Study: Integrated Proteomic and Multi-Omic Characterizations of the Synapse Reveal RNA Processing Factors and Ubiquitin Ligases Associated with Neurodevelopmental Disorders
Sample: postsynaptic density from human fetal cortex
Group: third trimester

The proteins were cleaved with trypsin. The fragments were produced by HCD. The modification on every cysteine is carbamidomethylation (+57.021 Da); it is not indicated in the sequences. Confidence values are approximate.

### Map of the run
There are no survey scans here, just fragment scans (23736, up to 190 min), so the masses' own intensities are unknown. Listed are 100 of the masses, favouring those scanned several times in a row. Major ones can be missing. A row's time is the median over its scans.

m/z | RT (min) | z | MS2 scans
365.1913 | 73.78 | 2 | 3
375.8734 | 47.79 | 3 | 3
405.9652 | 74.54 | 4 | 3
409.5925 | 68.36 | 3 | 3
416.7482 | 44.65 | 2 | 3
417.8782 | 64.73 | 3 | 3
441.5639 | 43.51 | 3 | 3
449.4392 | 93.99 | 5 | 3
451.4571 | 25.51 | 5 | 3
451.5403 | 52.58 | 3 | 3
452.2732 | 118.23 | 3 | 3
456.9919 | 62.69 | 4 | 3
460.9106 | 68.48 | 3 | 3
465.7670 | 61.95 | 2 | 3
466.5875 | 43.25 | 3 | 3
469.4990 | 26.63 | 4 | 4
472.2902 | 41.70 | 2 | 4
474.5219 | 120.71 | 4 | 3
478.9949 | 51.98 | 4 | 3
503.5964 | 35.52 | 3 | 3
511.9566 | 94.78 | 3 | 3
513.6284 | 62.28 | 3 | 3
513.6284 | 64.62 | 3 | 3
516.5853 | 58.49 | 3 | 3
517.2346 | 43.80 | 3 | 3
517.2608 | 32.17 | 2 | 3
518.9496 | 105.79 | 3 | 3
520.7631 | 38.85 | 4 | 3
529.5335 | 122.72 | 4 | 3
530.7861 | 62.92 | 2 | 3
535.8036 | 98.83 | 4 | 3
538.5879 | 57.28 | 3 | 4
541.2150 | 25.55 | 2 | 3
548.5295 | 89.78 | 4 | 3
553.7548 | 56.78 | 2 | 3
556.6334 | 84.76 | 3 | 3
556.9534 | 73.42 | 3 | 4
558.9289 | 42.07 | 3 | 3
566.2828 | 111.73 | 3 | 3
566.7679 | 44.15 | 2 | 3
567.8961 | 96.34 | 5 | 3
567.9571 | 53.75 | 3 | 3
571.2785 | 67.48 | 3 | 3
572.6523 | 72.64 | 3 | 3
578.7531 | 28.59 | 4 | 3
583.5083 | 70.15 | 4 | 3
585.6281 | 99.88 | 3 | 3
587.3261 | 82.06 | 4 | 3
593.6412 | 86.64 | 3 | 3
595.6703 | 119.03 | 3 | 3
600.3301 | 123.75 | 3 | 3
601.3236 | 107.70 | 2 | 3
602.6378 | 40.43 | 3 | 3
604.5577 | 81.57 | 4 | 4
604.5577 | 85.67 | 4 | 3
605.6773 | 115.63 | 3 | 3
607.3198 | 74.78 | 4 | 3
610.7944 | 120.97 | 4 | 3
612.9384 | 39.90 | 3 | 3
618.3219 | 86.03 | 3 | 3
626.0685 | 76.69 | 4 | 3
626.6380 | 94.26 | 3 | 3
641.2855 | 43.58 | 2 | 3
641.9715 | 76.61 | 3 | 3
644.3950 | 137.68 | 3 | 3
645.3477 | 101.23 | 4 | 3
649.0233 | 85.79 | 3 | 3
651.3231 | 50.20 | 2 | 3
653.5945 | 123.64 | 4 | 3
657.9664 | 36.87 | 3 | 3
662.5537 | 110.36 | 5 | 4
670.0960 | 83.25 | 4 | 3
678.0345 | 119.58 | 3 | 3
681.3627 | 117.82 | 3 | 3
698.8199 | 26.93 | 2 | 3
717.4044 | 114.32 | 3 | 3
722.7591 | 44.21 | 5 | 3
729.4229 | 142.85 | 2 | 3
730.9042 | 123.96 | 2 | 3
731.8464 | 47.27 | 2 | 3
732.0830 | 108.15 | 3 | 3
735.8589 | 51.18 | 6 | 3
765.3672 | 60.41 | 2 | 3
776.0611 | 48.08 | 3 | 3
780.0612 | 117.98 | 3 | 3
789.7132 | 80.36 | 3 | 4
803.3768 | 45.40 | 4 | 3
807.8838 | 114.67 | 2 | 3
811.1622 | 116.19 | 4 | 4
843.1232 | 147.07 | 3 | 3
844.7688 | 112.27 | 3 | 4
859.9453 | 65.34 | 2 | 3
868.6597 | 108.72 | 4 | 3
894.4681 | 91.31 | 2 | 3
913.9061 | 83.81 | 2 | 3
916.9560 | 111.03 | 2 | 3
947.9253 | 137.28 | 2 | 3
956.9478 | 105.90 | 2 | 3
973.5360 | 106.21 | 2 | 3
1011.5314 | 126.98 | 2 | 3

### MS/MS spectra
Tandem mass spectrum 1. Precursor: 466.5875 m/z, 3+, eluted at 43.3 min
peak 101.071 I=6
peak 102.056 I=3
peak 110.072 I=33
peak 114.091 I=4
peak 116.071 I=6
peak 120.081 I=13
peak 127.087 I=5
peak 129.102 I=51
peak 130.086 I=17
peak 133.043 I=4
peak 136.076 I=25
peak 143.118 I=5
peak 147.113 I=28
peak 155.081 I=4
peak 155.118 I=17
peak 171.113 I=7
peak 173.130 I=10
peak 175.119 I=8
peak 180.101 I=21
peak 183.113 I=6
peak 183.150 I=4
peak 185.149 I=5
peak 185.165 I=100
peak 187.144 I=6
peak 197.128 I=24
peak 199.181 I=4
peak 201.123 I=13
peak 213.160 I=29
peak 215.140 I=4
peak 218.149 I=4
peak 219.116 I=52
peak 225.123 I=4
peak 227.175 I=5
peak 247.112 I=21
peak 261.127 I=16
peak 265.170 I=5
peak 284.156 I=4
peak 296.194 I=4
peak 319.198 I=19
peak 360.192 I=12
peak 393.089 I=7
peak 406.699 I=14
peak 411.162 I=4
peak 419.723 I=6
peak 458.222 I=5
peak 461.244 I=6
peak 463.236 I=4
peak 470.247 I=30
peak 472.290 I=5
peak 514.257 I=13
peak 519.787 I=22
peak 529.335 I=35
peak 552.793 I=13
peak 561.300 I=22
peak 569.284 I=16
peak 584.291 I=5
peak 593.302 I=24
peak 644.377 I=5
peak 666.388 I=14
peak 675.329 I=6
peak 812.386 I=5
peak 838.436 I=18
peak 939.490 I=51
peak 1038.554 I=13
Sequence: VIM[Oxidation]VTGDHPITAK
P(correct): 0.99
From: Sodium/potassium-transporting ATPase subunit alpha-3 (ATP1A3, P13637) (or a close relative)
Peak identities: 147.113: y_1 | 218.149: y_2 | 319.198: y_3 | 529.335: y_5 | 265.170: y_5++ | 666.388: y_6 | 838.436: y_8 | 419.723: y_8++ | 939.490: y_9 | 470.247: y_9++ | 1038.554: y_10 | 519.787: y_10++ | 593.302: y_11++ | 213.160: b_2 | 360.192: b_3 | 129.102: y_1-H2O | 130.086: y_1-NH3 | 201.123: y_2-NH3 | 461.244: y_9-H2O++ | 561.300: y_11-CH4SO++ | 584.291: y_11-H2O++ | 296.194: b_3-CH4SO | 185.165: a_2 | 187.144: internal IT-CO | 197.128: internal IT-H2O | 215.140: internal IT | 219.116: internal M[Oxidation]V-CO | 247.112: internal M[Oxidation]V | 261.127: internal IM[Oxidation] | 411.162: internal TGDH | 110.072: H immonium

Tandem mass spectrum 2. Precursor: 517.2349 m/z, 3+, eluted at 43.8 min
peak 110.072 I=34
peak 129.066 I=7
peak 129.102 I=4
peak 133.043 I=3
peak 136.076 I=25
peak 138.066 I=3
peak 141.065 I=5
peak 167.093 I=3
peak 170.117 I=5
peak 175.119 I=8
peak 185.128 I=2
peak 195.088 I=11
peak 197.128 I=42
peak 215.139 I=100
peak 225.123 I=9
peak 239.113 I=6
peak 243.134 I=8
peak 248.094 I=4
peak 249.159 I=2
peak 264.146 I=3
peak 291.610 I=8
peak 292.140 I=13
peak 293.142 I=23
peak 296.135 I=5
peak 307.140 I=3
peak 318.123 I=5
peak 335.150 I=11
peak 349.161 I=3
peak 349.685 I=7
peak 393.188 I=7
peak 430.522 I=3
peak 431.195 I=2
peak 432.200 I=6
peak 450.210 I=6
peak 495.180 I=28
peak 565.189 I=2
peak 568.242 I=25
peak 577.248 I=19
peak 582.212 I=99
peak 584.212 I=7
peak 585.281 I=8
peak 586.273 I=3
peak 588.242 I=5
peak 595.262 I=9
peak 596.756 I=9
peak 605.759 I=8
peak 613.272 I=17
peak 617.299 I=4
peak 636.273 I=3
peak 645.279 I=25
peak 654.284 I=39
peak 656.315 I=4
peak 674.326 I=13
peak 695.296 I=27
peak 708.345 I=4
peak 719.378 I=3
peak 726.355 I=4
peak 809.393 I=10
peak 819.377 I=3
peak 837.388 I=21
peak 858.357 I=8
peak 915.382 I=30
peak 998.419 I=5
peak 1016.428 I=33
Sequence: ELPGHTGYLSCCR
P(correct): 0.99
From: Guanine nucleotide-binding protein G(I)/G(S)/G(T) subunit beta-2 (GNB2, P62879) (or a close relative)
Peak identities: 175.119: y_1 | 335.150: y_2 | 495.180: y_3 | 248.094: y_3++ | 582.212: y_4 | 291.610: y_4++ | 695.296: y_5 | 858.357: y_6 | 915.382: y_7 | 1016.428: y_8 | 577.248: y_9++ | 605.759: y_10++ | 654.284: y_11++ | 243.134: b_2 | 318.123: y_2-NH3 | 565.189: y_4-NH3 | 998.419: y_8-H2O | 568.242: y_9-H2O++ | 596.756: y_10-H2O++ | 645.279: y_11-H2O++ | 225.123: b_2-H2O | 617.299: b_6-H2O | 674.326: b_7-H2O | 837.388: b_8-H2O | 215.139: a_2 | 167.093: internal GH-CO | 195.088: internal GH | 239.113: internal HT | 292.140: internal PGH | 296.135: internal GHT | 393.188: internal PGHT | 450.210: internal PGHTG | 613.272: internal PGHTGY | 110.072: H immonium | 133.043: C(cam) immonium | 136.076: Y immonium

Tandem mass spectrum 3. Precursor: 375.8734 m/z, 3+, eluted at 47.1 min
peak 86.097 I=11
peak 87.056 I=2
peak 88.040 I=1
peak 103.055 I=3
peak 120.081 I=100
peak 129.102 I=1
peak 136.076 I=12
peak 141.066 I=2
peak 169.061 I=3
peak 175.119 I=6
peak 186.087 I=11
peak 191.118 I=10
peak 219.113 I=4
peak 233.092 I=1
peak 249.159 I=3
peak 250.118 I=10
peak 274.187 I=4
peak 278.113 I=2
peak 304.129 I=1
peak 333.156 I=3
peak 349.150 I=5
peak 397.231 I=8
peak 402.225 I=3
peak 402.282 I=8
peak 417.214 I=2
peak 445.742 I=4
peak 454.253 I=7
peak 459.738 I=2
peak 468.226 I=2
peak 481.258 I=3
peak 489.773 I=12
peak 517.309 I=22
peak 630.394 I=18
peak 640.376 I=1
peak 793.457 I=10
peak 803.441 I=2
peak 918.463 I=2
Sequence: FANYIDKVR
P(correct): 0.99
From: Vimentin (VIM, P08670)
Peak identities: 175.119: y_1 | 274.187: y_2 | 402.282: y_3 | 517.309: y_4 | 630.394: y_5 | 793.457: y_6 | 397.231: y_6++ | 454.253: y_7++ | 489.773: y_8++ | 219.113: b_2 | 333.156: b_3 | 445.742: y_7-NH3++ | 481.258: y_8-NH3++ | 191.118: a_2 | 186.087: internal AN | 250.118: internal NY-CO | 278.113: internal NY | 349.150: internal ANY | 86.097: L/I immonium | 87.056: N immonium | 88.040: D immonium | 120.081: F immonium | 136.076: Y immonium

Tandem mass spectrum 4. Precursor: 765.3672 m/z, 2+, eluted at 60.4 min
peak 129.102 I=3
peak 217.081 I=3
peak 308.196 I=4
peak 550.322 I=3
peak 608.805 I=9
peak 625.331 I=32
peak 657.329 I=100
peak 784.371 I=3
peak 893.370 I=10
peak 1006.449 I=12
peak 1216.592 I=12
Sequence: TDPPIIEGNM[Oxidation]EAAR
P(correct): 0.90
From: Contactin-1 (CNTN1, Q12860)
Peak identities: 893.370: y_8 | 1006.449: y_9 | 1216.592: y_11 | 608.805: y_11++ | 657.329: y_12++ | 217.081: b_2 | 625.331: y_12-CH4SO++ | 308.196: internal PPI | 550.322: internal PPIIE

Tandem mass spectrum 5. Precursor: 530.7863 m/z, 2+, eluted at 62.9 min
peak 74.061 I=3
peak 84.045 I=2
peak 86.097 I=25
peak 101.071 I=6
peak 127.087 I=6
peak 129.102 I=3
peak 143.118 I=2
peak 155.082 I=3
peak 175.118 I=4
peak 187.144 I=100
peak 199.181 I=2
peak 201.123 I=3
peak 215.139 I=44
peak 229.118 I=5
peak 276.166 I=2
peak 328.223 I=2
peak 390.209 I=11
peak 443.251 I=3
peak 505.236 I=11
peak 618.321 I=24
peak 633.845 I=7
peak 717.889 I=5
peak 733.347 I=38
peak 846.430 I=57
Sequence: TLLDIDNTR
P(correct): 0.99
From: Keratin, type I cytoskeletal 9 (KRT9, P35527) (or a close relative), a common contaminant
Peak identities: 175.118: y_1 | 276.166: y_2 | 390.209: y_3 | 505.236: y_4 | 618.321: y_5 | 733.347: y_6 | 846.430: y_7 | 215.139: b_2 | 328.223: b_3 | 443.251: b_4 | 74.061: a_1 | 187.144: a_2 | 201.123: internal LD-CO | 229.118: internal LD | 86.097: L/I immonium

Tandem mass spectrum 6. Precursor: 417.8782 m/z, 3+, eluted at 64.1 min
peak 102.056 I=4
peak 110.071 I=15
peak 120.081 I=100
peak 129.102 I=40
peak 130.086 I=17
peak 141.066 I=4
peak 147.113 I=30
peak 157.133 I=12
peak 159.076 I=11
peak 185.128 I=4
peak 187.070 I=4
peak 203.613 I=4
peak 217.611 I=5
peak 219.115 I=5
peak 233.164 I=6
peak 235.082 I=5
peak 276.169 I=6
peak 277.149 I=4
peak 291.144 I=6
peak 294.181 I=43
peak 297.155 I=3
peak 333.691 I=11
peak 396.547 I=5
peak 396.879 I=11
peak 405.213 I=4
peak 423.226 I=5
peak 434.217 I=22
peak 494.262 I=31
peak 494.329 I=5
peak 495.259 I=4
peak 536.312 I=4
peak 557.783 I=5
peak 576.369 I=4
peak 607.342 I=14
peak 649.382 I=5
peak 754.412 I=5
Sequence: M[Oxidation]VNHFIAEFK
P(correct): 0.99
From: Heat shock cognate 71 kDa protein (HSPA8, P11142)
Peak identities: 147.113: y_1 | 294.181: y_2 | 423.226: y_3 | 494.262: y_4 | 607.342: y_5 | 754.412: y_6 | 129.102: y_1-H2O | 130.086: y_1-NH3 | 276.169: y_2-H2O | 405.213: y_3-H2O | 297.155: b_3-CH4SO | 434.217: b_4-CH4SO | 219.115: a_2 | 396.547: parent-CH4SO+++ | 157.133: internal IA-CO | 185.128: internal IA | 102.056: E immonium | 110.071: H immonium | 120.081: F immonium

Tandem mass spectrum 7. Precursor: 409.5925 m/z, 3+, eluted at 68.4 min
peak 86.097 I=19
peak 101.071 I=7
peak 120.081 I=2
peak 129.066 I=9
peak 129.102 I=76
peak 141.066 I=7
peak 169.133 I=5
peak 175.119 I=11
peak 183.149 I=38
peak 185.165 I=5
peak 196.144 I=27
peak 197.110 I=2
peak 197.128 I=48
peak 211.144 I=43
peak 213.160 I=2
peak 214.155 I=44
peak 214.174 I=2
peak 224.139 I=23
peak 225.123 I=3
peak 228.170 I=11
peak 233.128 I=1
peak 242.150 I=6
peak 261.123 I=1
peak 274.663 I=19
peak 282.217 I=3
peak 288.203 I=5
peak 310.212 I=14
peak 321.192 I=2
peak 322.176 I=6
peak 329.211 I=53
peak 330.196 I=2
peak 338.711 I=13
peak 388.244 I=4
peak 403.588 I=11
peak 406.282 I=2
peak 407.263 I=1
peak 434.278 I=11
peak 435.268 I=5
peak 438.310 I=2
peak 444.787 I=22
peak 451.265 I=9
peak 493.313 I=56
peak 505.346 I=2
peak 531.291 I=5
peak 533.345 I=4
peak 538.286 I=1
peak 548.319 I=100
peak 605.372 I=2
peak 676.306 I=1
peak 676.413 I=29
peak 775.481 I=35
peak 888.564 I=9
Sequence: QLPLVKPYLR
P(correct): 0.99
From: Clathrin heavy chain 1 (CLTC, Q00610) (or a close relative)
Peak identities: 175.119: y_1 | 288.203: y_2 | 451.265: y_3 | 548.319: y_4 | 274.663: y_4++ | 676.413: y_5 | 338.711: y_5++ | 775.481: y_6 | 388.244: y_6++ | 888.564: y_7 | 444.787: y_7++ | 493.313: y_8++ | 329.211: y_8+++ | 242.150: b_2 | 531.291: y_4-NH3 | 330.196: y_5-NH3++ | 224.139: b_2-H2O | 225.123: b_2-NH3 | 321.192: b_3-H2O | 322.176: b_3-NH3 | 434.278: b_4-H2O | 533.345: b_5-H2O | 101.071: a_1 | 214.155: a_2 | 403.588: parent-H2O+++ | 183.149: internal LP-CO | 185.165: internal LV-CO | 211.144: internal LP | 213.160: internal LV | 228.170: internal VK | 233.128: internal PY-CO | 261.123: internal PY | 310.212: internal PLV | 438.310: internal PLVK | 86.097: L/I immonium

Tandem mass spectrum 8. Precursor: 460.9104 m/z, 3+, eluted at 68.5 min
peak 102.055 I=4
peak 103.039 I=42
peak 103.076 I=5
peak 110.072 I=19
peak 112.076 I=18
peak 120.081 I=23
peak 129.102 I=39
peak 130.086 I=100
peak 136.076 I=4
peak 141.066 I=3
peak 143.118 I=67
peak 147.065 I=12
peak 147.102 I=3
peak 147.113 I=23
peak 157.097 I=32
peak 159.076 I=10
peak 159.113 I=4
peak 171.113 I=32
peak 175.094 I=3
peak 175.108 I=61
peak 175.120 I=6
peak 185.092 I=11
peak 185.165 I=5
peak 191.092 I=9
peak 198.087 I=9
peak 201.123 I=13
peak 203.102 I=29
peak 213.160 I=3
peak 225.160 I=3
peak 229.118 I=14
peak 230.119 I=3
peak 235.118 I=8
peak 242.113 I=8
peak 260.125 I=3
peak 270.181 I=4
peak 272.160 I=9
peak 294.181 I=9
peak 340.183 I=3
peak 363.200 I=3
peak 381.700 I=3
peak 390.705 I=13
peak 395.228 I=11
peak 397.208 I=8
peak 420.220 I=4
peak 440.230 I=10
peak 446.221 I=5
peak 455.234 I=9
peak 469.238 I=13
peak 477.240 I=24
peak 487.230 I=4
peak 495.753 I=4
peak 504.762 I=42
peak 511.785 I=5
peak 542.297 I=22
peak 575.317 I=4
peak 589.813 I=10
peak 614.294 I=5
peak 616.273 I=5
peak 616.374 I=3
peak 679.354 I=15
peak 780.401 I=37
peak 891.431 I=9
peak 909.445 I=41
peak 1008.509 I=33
Sequence: TTGIVETHFTFK
P(correct): 0.99
From: Guanine nucleotide-binding protein G(i) subunit alpha-2 (GNAI2, P04899) (or a close relative)
Peak identities: 147.113: y_1 | 294.181: y_2 | 395.228: y_3 | 542.297: y_4 | 679.354: y_5 | 340.183: y_5++ | 780.401: y_6 | 390.705: y_6++ | 909.445: y_7 | 1008.509: y_8 | 504.762: y_8++ | 589.813: y_10++ | 203.102: b_2 | 260.125: b_3 | 420.220: b_8++ | 129.102: y_1-H2O | 130.086: y_1-NH3 | 381.700: y_6-H2O++ | 891.431: y_7-H2O | 446.221: y_7-H2O++ | 495.753: y_8-H2O++ | 185.092: b_2-H2O | 242.113: b_3-H2O | 175.108: a_2 | 141.066: internal TG-H2O | 143.118: internal GI-CO | 159.076: internal TG | 171.113: internal GI | 185.165: internal IV-CO | 201.123: internal VE-CO | 213.160: internal IV | 229.118: internal VE | 270.181: internal GIV | 272.160: internal TGI | 487.230: internal THFT | 102.055: E immonium | 110.072: H immonium | 120.081: F immonium

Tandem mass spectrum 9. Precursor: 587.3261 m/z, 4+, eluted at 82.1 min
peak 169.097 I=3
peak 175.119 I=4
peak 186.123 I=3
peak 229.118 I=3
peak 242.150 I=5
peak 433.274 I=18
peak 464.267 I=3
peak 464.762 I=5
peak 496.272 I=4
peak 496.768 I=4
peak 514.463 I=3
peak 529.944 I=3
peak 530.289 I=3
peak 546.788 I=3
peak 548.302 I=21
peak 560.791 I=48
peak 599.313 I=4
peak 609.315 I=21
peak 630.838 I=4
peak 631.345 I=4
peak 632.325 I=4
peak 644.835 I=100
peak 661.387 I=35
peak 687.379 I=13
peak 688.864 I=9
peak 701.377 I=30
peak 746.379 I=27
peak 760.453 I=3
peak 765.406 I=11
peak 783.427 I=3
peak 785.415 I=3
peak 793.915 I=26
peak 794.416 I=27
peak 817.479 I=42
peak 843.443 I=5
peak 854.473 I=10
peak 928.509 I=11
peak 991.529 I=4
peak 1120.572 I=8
Sequence: RLEAELAAHEPAIQGVLDTGKK
P(correct): 0.99
From: Spectrin alpha chain, non-erythrocytic 1 (SPTAN1, Q13813)
Peak identities: 433.274: y_4 | 548.302: y_5 | 661.387: y_6 | 760.453: y_7 | 817.479: y_8 | 599.313: b_5 | 783.427: b_7 | 854.473: b_8 | 991.529: b_9 | 496.272: b_9++ | 1120.572: b_10 | 560.791: b_10++ | 609.315: b_11++ | 644.835: b_12++ | 701.377: b_13++ | 765.406: b_14++ | 793.915: b_15++ | 843.443: b_16++ | 530.289: y_5-H2O | 928.509: y_9-NH3 | 464.267: y_9-H2O++ | 464.762: y_9-NH3++ | 169.097: internal PA | 186.123: internal GK | 229.118: internal LD | 242.150: internal IQ | 794.416: b_15++ M+1

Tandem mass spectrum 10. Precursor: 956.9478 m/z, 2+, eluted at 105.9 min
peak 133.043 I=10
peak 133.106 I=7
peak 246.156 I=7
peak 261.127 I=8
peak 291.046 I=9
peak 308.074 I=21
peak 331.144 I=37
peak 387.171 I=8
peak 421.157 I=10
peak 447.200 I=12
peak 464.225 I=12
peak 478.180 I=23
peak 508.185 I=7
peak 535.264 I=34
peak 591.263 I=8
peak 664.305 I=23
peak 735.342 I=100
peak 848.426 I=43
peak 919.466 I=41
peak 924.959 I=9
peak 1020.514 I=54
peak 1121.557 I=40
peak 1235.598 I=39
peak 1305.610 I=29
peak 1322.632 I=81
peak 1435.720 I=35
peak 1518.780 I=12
Sequence: AVCM[Oxidation]LSNTTAIAEAW[Dioxidation]AR
P(correct): 0.90
From: Tubulin alpha-1A chain (TUBA1A, Q71U36) (or a close relative)
Peak identities: 246.156: y_2 | 464.225: y_3 | 535.264: y_4 | 664.305: y_5 | 735.342: y_6 | 848.426: y_7 | 919.466: y_8 | 1020.514: y_9 | 1121.557: y_10 | 1235.598: y_11 | 1322.632: y_12 | 1435.720: y_13 | 331.144: b_3 | 478.180: b_4 | 591.263: b_5 | 447.200: y_3-NH3 | 1305.610: y_12-NH3 | 261.127: internal M[Oxidation]L | 308.074: internal CM[Oxidation] | 421.157: internal CM[Oxidation]L | 133.043: C(cam) immonium

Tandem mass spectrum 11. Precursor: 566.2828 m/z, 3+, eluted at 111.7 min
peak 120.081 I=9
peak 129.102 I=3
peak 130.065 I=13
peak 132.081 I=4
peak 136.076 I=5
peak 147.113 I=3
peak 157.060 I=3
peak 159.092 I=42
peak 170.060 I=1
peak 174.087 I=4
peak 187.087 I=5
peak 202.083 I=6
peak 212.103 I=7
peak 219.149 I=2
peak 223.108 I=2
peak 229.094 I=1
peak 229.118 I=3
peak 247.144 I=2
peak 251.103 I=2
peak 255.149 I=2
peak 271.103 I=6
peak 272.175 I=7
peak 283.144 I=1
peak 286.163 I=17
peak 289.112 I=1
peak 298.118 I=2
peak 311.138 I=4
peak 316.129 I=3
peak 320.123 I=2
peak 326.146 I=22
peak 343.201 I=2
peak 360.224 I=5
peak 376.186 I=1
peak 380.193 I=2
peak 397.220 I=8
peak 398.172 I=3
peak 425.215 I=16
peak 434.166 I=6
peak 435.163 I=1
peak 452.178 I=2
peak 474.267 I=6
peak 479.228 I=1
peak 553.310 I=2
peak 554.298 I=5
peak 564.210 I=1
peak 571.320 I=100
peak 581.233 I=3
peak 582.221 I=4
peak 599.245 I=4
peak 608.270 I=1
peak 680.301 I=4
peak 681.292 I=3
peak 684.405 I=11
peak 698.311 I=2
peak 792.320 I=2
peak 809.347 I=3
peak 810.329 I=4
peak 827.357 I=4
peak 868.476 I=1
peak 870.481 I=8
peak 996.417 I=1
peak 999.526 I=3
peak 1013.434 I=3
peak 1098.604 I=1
Sequence: NSSYFVEWIPNNVK
P(correct): 0.99
From: Tubulin beta chain (TUBB, P07437) (or a close relative)
Peak identities: 147.113: y_1 | 360.224: y_3 | 474.267: y_4 | 571.320: y_5 | 286.163: y_5++ | 684.405: y_6 | 870.481: y_7 | 999.526: y_8 | 1098.604: y_9 | 202.083: b_2 | 289.112: b_3 | 452.178: b_4 | 599.245: b_5 | 698.311: b_6 | 827.357: b_7 | 1013.434: b_8 | 129.102: y_1-H2O | 343.201: y_3-NH3 | 554.298: y_5-NH3 | 271.103: b_3-H2O | 434.166: b_4-H2O | 581.233: b_5-H2O | 582.221: b_5-NH3 | 680.301: b_6-H2O | 681.292: b_6-NH3 | 809.347: b_7-H2O | 810.329: b_7-NH3 | 996.417: b_8-NH3 | 174.087: a_2 | 212.103: internal PN | 219.149: internal FV-CO | 223.108: internal SY-CO | 229.094: internal NN | 229.118: internal VE | 247.144: internal FV | 251.103: internal SY | 283.144: internal YF-CO | 298.118: internal EW-H2O | 311.138: internal YF | 316.129: internal EW | 326.146: internal PNN | 376.186: internal FVE | 398.172: internal SYF | 425.215: internal PNNV | 120.081: F immonium | 136.076: Y immonium | 159.092: W immonium

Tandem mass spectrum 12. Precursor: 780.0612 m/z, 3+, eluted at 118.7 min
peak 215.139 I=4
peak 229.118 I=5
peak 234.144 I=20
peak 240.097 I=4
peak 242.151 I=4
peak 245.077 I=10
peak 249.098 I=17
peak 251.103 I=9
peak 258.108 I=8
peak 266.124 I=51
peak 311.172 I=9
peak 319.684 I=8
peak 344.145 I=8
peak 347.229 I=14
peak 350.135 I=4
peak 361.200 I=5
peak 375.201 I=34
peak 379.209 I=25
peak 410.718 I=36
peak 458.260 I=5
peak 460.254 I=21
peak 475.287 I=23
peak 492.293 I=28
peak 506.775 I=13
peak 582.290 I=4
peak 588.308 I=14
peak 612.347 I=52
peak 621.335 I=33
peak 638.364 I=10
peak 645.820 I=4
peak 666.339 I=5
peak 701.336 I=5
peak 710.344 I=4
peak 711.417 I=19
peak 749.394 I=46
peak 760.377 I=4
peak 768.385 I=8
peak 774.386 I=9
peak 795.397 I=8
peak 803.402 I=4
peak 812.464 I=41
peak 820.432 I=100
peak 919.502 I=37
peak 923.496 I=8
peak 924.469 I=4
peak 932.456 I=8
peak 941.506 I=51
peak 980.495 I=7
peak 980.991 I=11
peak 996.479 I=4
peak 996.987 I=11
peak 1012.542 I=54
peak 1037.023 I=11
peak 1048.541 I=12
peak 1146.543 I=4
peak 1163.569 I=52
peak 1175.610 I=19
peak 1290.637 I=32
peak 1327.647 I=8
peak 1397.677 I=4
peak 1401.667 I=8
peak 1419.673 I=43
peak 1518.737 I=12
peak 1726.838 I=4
Sequence: HQILEQAVEDYAETVHQLSK
P(correct): 0.99
From: Spectrin beta chain, non-erythrocytic 1 (SPTBN1, Q01082)
Peak identities: 234.144: y_2 | 347.229: y_3 | 475.287: y_4 | 612.347: y_5 | 711.417: y_6 | 812.464: y_7 | 941.506: y_8 | 1012.542: y_9 | 506.775: y_9++ | 1175.610: y_10 | 588.308: y_10++ | 1290.637: y_11 | 645.820: y_11++ | 1419.673: y_12 | 710.344: y_12++ | 1518.737: y_13 | 795.397: y_14++ | 980.495: y_17++ | 1037.023: y_18++ | 266.124: b_2 | 379.209: b_3 | 492.293: b_4 | 621.335: b_5 | 311.172: b_5++ | 749.394: b_6 | 375.201: b_6++ | 820.432: b_7 | 410.718: b_7++ | 919.502: b_8 | 460.254: b_8++ | 1048.541: b_9 | 1163.569: b_10 | 582.290: b_10++ | 1397.677: b_12 | 1726.838: b_15 | 932.456: b_16++ | 996.479: b_17++ | 458.260: y_4-NH3 | 923.496: y_8-H2O | 924.469: y_8-NH3 | 1401.667: y_12-H2O | 701.336: y_12-H2O++ | 249.098: b_2-NH3 | 361.200: b_3-H2O | 803.402: b_7-NH3 | 1146.543: b_10-NH3 | 774.386: parent-NH3+++ | 229.118: internal VE | 240.097: internal EQ-H2O | 242.151: internal QI | 245.077: internal ED | 258.108: internal EQ | 344.145: internal VED | 350.135: internal DYA | 980.991: y_17++ M+1

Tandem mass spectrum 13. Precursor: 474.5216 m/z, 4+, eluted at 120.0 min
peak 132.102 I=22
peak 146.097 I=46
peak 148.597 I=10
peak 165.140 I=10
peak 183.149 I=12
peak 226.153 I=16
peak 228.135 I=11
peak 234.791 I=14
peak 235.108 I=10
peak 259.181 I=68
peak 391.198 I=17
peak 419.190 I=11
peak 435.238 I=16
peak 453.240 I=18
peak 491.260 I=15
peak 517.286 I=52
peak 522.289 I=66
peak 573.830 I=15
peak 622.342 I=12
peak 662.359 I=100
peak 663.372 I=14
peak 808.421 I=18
Sequence: KPPAKDPLADLNIKDFL
P(correct): 0.90
From: Clathrin coat assembly protein AP180 (SNAP91, O60641)
Peak identities: 132.102: y_1 | 522.289: y_4 | 226.153: b_2 | 517.286: b_10++ | 573.830: b_11++ | 622.342: b_12-NH3++ | 391.198: internal KDF

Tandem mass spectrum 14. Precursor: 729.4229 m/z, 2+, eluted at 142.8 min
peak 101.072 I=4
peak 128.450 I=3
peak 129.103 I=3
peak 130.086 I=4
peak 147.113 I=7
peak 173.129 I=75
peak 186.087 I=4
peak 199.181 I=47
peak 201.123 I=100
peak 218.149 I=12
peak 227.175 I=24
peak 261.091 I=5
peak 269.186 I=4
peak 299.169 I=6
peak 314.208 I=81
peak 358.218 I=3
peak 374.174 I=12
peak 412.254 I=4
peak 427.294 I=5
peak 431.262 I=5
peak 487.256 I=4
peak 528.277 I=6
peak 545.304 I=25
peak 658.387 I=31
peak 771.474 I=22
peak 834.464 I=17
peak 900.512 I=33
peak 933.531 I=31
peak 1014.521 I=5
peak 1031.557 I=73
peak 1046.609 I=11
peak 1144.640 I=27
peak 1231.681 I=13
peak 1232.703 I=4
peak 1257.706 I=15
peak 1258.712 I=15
Sequence: TVLIMELINNVAK
P(correct): 0.99
From: ATP synthase F(1) complex subunit beta, mitochondrial (ATP5F1B, P06576)
Peak identities: 147.113: y_1 | 218.149: y_2 | 431.262: y_4 | 545.304: y_5 | 658.387: y_6 | 771.474: y_7 | 900.512: y_8 | 1031.557: y_9 | 1144.640: y_10 | 201.123: b_2 | 314.208: b_3 | 427.294: b_4 | 129.103: y_1-H2O | 130.086: y_1-NH3 | 528.277: y_5-NH3 | 1014.521: y_9-NH3 | 173.129: a_2 | 199.181: internal LI-CO | 227.175: internal LI | 261.091: internal ME | 358.218: internal LIM | 374.174: internal IME | 487.256: internal LIME

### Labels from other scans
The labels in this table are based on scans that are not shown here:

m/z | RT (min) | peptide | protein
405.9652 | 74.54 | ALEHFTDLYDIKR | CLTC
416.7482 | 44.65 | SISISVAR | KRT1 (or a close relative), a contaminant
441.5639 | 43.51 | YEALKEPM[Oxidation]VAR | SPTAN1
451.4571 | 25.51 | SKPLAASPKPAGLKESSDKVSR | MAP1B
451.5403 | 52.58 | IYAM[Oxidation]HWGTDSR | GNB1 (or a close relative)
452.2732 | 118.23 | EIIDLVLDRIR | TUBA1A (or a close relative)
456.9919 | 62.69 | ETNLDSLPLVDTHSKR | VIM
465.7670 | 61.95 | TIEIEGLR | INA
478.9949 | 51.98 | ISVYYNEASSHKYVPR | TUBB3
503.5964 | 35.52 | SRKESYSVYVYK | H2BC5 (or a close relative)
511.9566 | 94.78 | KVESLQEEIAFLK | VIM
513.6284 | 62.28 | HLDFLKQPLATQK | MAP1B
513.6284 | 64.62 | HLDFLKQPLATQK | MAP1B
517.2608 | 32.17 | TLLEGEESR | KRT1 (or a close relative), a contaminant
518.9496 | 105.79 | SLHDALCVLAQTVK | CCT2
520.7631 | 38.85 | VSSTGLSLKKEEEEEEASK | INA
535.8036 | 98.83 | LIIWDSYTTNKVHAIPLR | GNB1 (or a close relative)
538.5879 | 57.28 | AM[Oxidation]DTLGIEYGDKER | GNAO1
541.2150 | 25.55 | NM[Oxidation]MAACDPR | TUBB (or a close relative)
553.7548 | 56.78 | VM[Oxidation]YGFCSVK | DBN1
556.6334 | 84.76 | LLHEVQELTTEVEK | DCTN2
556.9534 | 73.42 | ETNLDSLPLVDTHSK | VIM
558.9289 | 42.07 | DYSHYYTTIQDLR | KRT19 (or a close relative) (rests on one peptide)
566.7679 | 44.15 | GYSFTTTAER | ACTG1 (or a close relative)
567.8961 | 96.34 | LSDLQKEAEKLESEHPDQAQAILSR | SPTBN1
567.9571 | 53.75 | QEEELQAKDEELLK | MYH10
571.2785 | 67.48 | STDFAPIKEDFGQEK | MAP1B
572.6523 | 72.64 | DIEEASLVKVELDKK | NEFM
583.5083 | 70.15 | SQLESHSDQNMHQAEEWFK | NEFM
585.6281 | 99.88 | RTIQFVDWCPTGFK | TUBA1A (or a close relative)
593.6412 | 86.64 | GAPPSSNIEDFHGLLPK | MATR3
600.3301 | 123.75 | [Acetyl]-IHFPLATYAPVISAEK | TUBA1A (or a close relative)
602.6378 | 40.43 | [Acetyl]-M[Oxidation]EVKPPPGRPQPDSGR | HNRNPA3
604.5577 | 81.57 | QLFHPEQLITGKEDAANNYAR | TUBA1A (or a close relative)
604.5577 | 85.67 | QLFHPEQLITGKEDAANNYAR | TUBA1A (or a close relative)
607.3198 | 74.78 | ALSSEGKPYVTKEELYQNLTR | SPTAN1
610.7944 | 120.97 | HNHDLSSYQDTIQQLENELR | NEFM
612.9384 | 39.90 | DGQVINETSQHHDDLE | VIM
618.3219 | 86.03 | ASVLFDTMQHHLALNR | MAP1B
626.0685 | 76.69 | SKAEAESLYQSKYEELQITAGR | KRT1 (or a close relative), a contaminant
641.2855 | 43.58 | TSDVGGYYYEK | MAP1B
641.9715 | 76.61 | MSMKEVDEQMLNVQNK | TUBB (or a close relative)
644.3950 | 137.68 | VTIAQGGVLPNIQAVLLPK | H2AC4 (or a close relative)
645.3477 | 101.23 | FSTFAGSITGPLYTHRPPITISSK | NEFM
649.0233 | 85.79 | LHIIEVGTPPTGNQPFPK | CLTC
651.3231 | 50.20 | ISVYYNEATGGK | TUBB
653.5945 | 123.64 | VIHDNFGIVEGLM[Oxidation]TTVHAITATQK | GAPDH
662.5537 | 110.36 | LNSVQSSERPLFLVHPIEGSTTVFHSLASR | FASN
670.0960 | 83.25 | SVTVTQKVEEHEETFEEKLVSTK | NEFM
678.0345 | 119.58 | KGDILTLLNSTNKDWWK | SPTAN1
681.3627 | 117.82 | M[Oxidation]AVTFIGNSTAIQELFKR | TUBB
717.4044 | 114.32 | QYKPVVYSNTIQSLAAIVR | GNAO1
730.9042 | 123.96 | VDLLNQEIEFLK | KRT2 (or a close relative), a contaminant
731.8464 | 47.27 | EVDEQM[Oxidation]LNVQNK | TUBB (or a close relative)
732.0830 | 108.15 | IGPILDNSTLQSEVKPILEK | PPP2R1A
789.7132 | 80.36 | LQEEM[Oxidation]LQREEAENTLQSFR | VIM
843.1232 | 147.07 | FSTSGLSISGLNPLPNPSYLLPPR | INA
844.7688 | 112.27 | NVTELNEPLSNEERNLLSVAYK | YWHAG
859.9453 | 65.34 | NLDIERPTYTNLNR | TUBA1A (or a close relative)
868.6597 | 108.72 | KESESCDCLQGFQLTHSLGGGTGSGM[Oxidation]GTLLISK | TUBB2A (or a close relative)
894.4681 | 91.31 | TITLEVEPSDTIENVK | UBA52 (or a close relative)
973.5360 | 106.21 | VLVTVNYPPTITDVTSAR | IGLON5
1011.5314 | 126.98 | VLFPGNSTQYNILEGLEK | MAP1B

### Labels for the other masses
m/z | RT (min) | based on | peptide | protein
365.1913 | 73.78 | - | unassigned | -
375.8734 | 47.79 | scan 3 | FANYIDKVR | VIM
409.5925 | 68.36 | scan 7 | QLPLVKPYLR | CLTC (or a close relative)
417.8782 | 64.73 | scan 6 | M[Oxidation]VNHFIAEFK | HSPA8
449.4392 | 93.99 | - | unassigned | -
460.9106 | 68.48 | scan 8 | TTGIVETHFTFK | GNAI2 (or a close relative)
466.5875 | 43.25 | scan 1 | VIM[Oxidation]VTGDHPITAK | ATP1A3 (or a close relative)
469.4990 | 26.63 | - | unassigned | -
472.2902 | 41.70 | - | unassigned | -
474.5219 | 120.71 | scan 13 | KPPAKDPLADLNIKDFL | SNAP91
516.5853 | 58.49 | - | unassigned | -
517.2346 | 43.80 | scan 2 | ELPGHTGYLSCCR | GNB2 (or a close relative)
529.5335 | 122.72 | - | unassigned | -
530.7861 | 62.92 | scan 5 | TLLDIDNTR | KRT9 (or a close relative), a contaminant
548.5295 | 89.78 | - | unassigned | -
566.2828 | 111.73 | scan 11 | NSSYFVEWIPNNVK | TUBB (or a close relative)
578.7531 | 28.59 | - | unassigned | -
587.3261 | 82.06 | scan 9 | RLEAELAAHEPAIQGVLDTGKK | SPTAN1
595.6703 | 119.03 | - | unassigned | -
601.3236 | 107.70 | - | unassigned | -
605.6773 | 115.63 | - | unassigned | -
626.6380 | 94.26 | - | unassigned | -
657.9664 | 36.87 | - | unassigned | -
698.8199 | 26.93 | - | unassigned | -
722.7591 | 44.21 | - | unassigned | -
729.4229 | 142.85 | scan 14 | TVLIMELINNVAK | ATP5F1B
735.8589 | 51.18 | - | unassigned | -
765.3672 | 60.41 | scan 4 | TDPPIIEGNM[Oxidation]EAAR | CNTN1
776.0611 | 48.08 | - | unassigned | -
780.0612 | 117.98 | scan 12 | HQILEQAVEDYAETVHQLSK | SPTBN1
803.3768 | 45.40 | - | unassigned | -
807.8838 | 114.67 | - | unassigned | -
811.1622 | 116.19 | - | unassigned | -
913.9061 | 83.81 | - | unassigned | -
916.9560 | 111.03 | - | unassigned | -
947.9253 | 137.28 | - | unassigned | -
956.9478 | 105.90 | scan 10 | AVCM[Oxidation]LSNTTAIAEAW[Dioxidation]AR | TUBA1A (or a close relative)

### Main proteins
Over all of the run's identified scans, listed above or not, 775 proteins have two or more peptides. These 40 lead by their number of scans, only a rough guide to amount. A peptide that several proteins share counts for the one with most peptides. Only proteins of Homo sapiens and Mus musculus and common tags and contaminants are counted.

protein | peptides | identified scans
Tubulin beta chain (TUBB, P07437) | 42 | 537
Tubulin alpha-1A chain (TUBA1A, Q71U36) (or a close relative) | 31 | 358
Actin, cytoplasmic 2 (ACTG1, P63261) | 33 | 332
Vimentin (VIM, P08670) | 56 | 317
Microtubule-associated protein 1B (MAP1B, P46821) | 96 | 276
Spectrin alpha chain, non-erythrocytic 1 (SPTAN1, Q13813) | 141 | 266
Spectrin beta chain, non-erythrocytic 1 (SPTBN1, Q01082) | 119 | 242
Clathrin heavy chain 1 (CLTC, Q00610) | 77 | 213
Cytoplasmic dynein 1 heavy chain 1 (DYNC1H1, Q14204) | 126 | 201
Alpha-internexin (INA, Q16352) | 38 | 190
Ankyrin-2 (ANK2, Q01484) | 98 | 154
Neurofilament medium polypeptide (NEFM, P07197) | 45 | 106
Keratin, type II cytoskeletal 1 (KRT1, P04264), a common contaminant | 34 | 98
Tubulin beta-2A chain (TUBB2A, Q13885) | 11 | 98
Microtubule-actin cross-linking factor 1, isoforms 1/2/3/4/5 (MACF1, Q9UPN3) | 75 | 89
Heat shock cognate 71 kDa protein (HSPA8, P11142) | 29 | 87
Dihydropyrimidinase-related protein 2 (DPYSL2, Q16555) | 22 | 79
Tubulin beta-3 chain (TUBB3, Q13509) | 15 | 79
Dihydropyrimidinase-related protein 1 (CRMP1, Q14194) | 28 | 78
Contactin-1 (CNTN1, Q12860) | 39 | 77
Dihydropyrimidinase-related protein 3 (DPYSL3, Q14195) | 23 | 77
Myosin-10 (MYH10, P35580) | 54 | 76
ATP synthase F(1) complex subunit beta, mitochondrial (ATP5F1B, P06576) | 21 | 70
Nestin (NES, P48681) | 40 | 63
Guanine nucleotide-binding protein G(i) subunit alpha-2 (GNAI2, P04899) | 21 | 60
Keratin, type I cytoskeletal 10 (KRT10, P13645), a common contaminant | 25 | 59
Guanine nucleotide-binding protein G(o) subunit alpha (GNAO1, P09471) | 14 | 59
Histone H2A type 1-B/E (H2AC4, P04908) (or a close relative) | 11 | 59
Voltage-dependent calcium channel subunit alpha-2/delta-1 (CACNA2D1, P54289) | 31 | 57
Neuromodulin (GAP43, P17677) | 19 | 54
Brain acid soluble protein 1 (BASP1, P80723) | 19 | 53
Keratin, type I cytoskeletal 9 (KRT9, P35527), a common contaminant | 22 | 52
Microtubule-associated protein 2 (MAP2, P11137) | 40 | 51
Histone H2B type 1-D (H2BC5, P58876) (or a close relative) | 15 | 51
Tubulin beta-4B chain (TUBB4B, P68371) | 7 | 50
Spectrin beta chain, non-erythrocytic 2 (SPTBN2, O15020) | 39 | 49
Drebrin (DBN1, Q16643) | 22 | 49
Guanine nucleotide-binding protein G(I)/G(S)/G(T) subunit beta-1 (GNB1, P62873) | 15 | 49
Unconventional myosin-Va (MYO5A, Q9Y4I1) | 37 | 48
Heat shock protein HSP 90-beta (HSP90AB1, P08238) | 25 | 47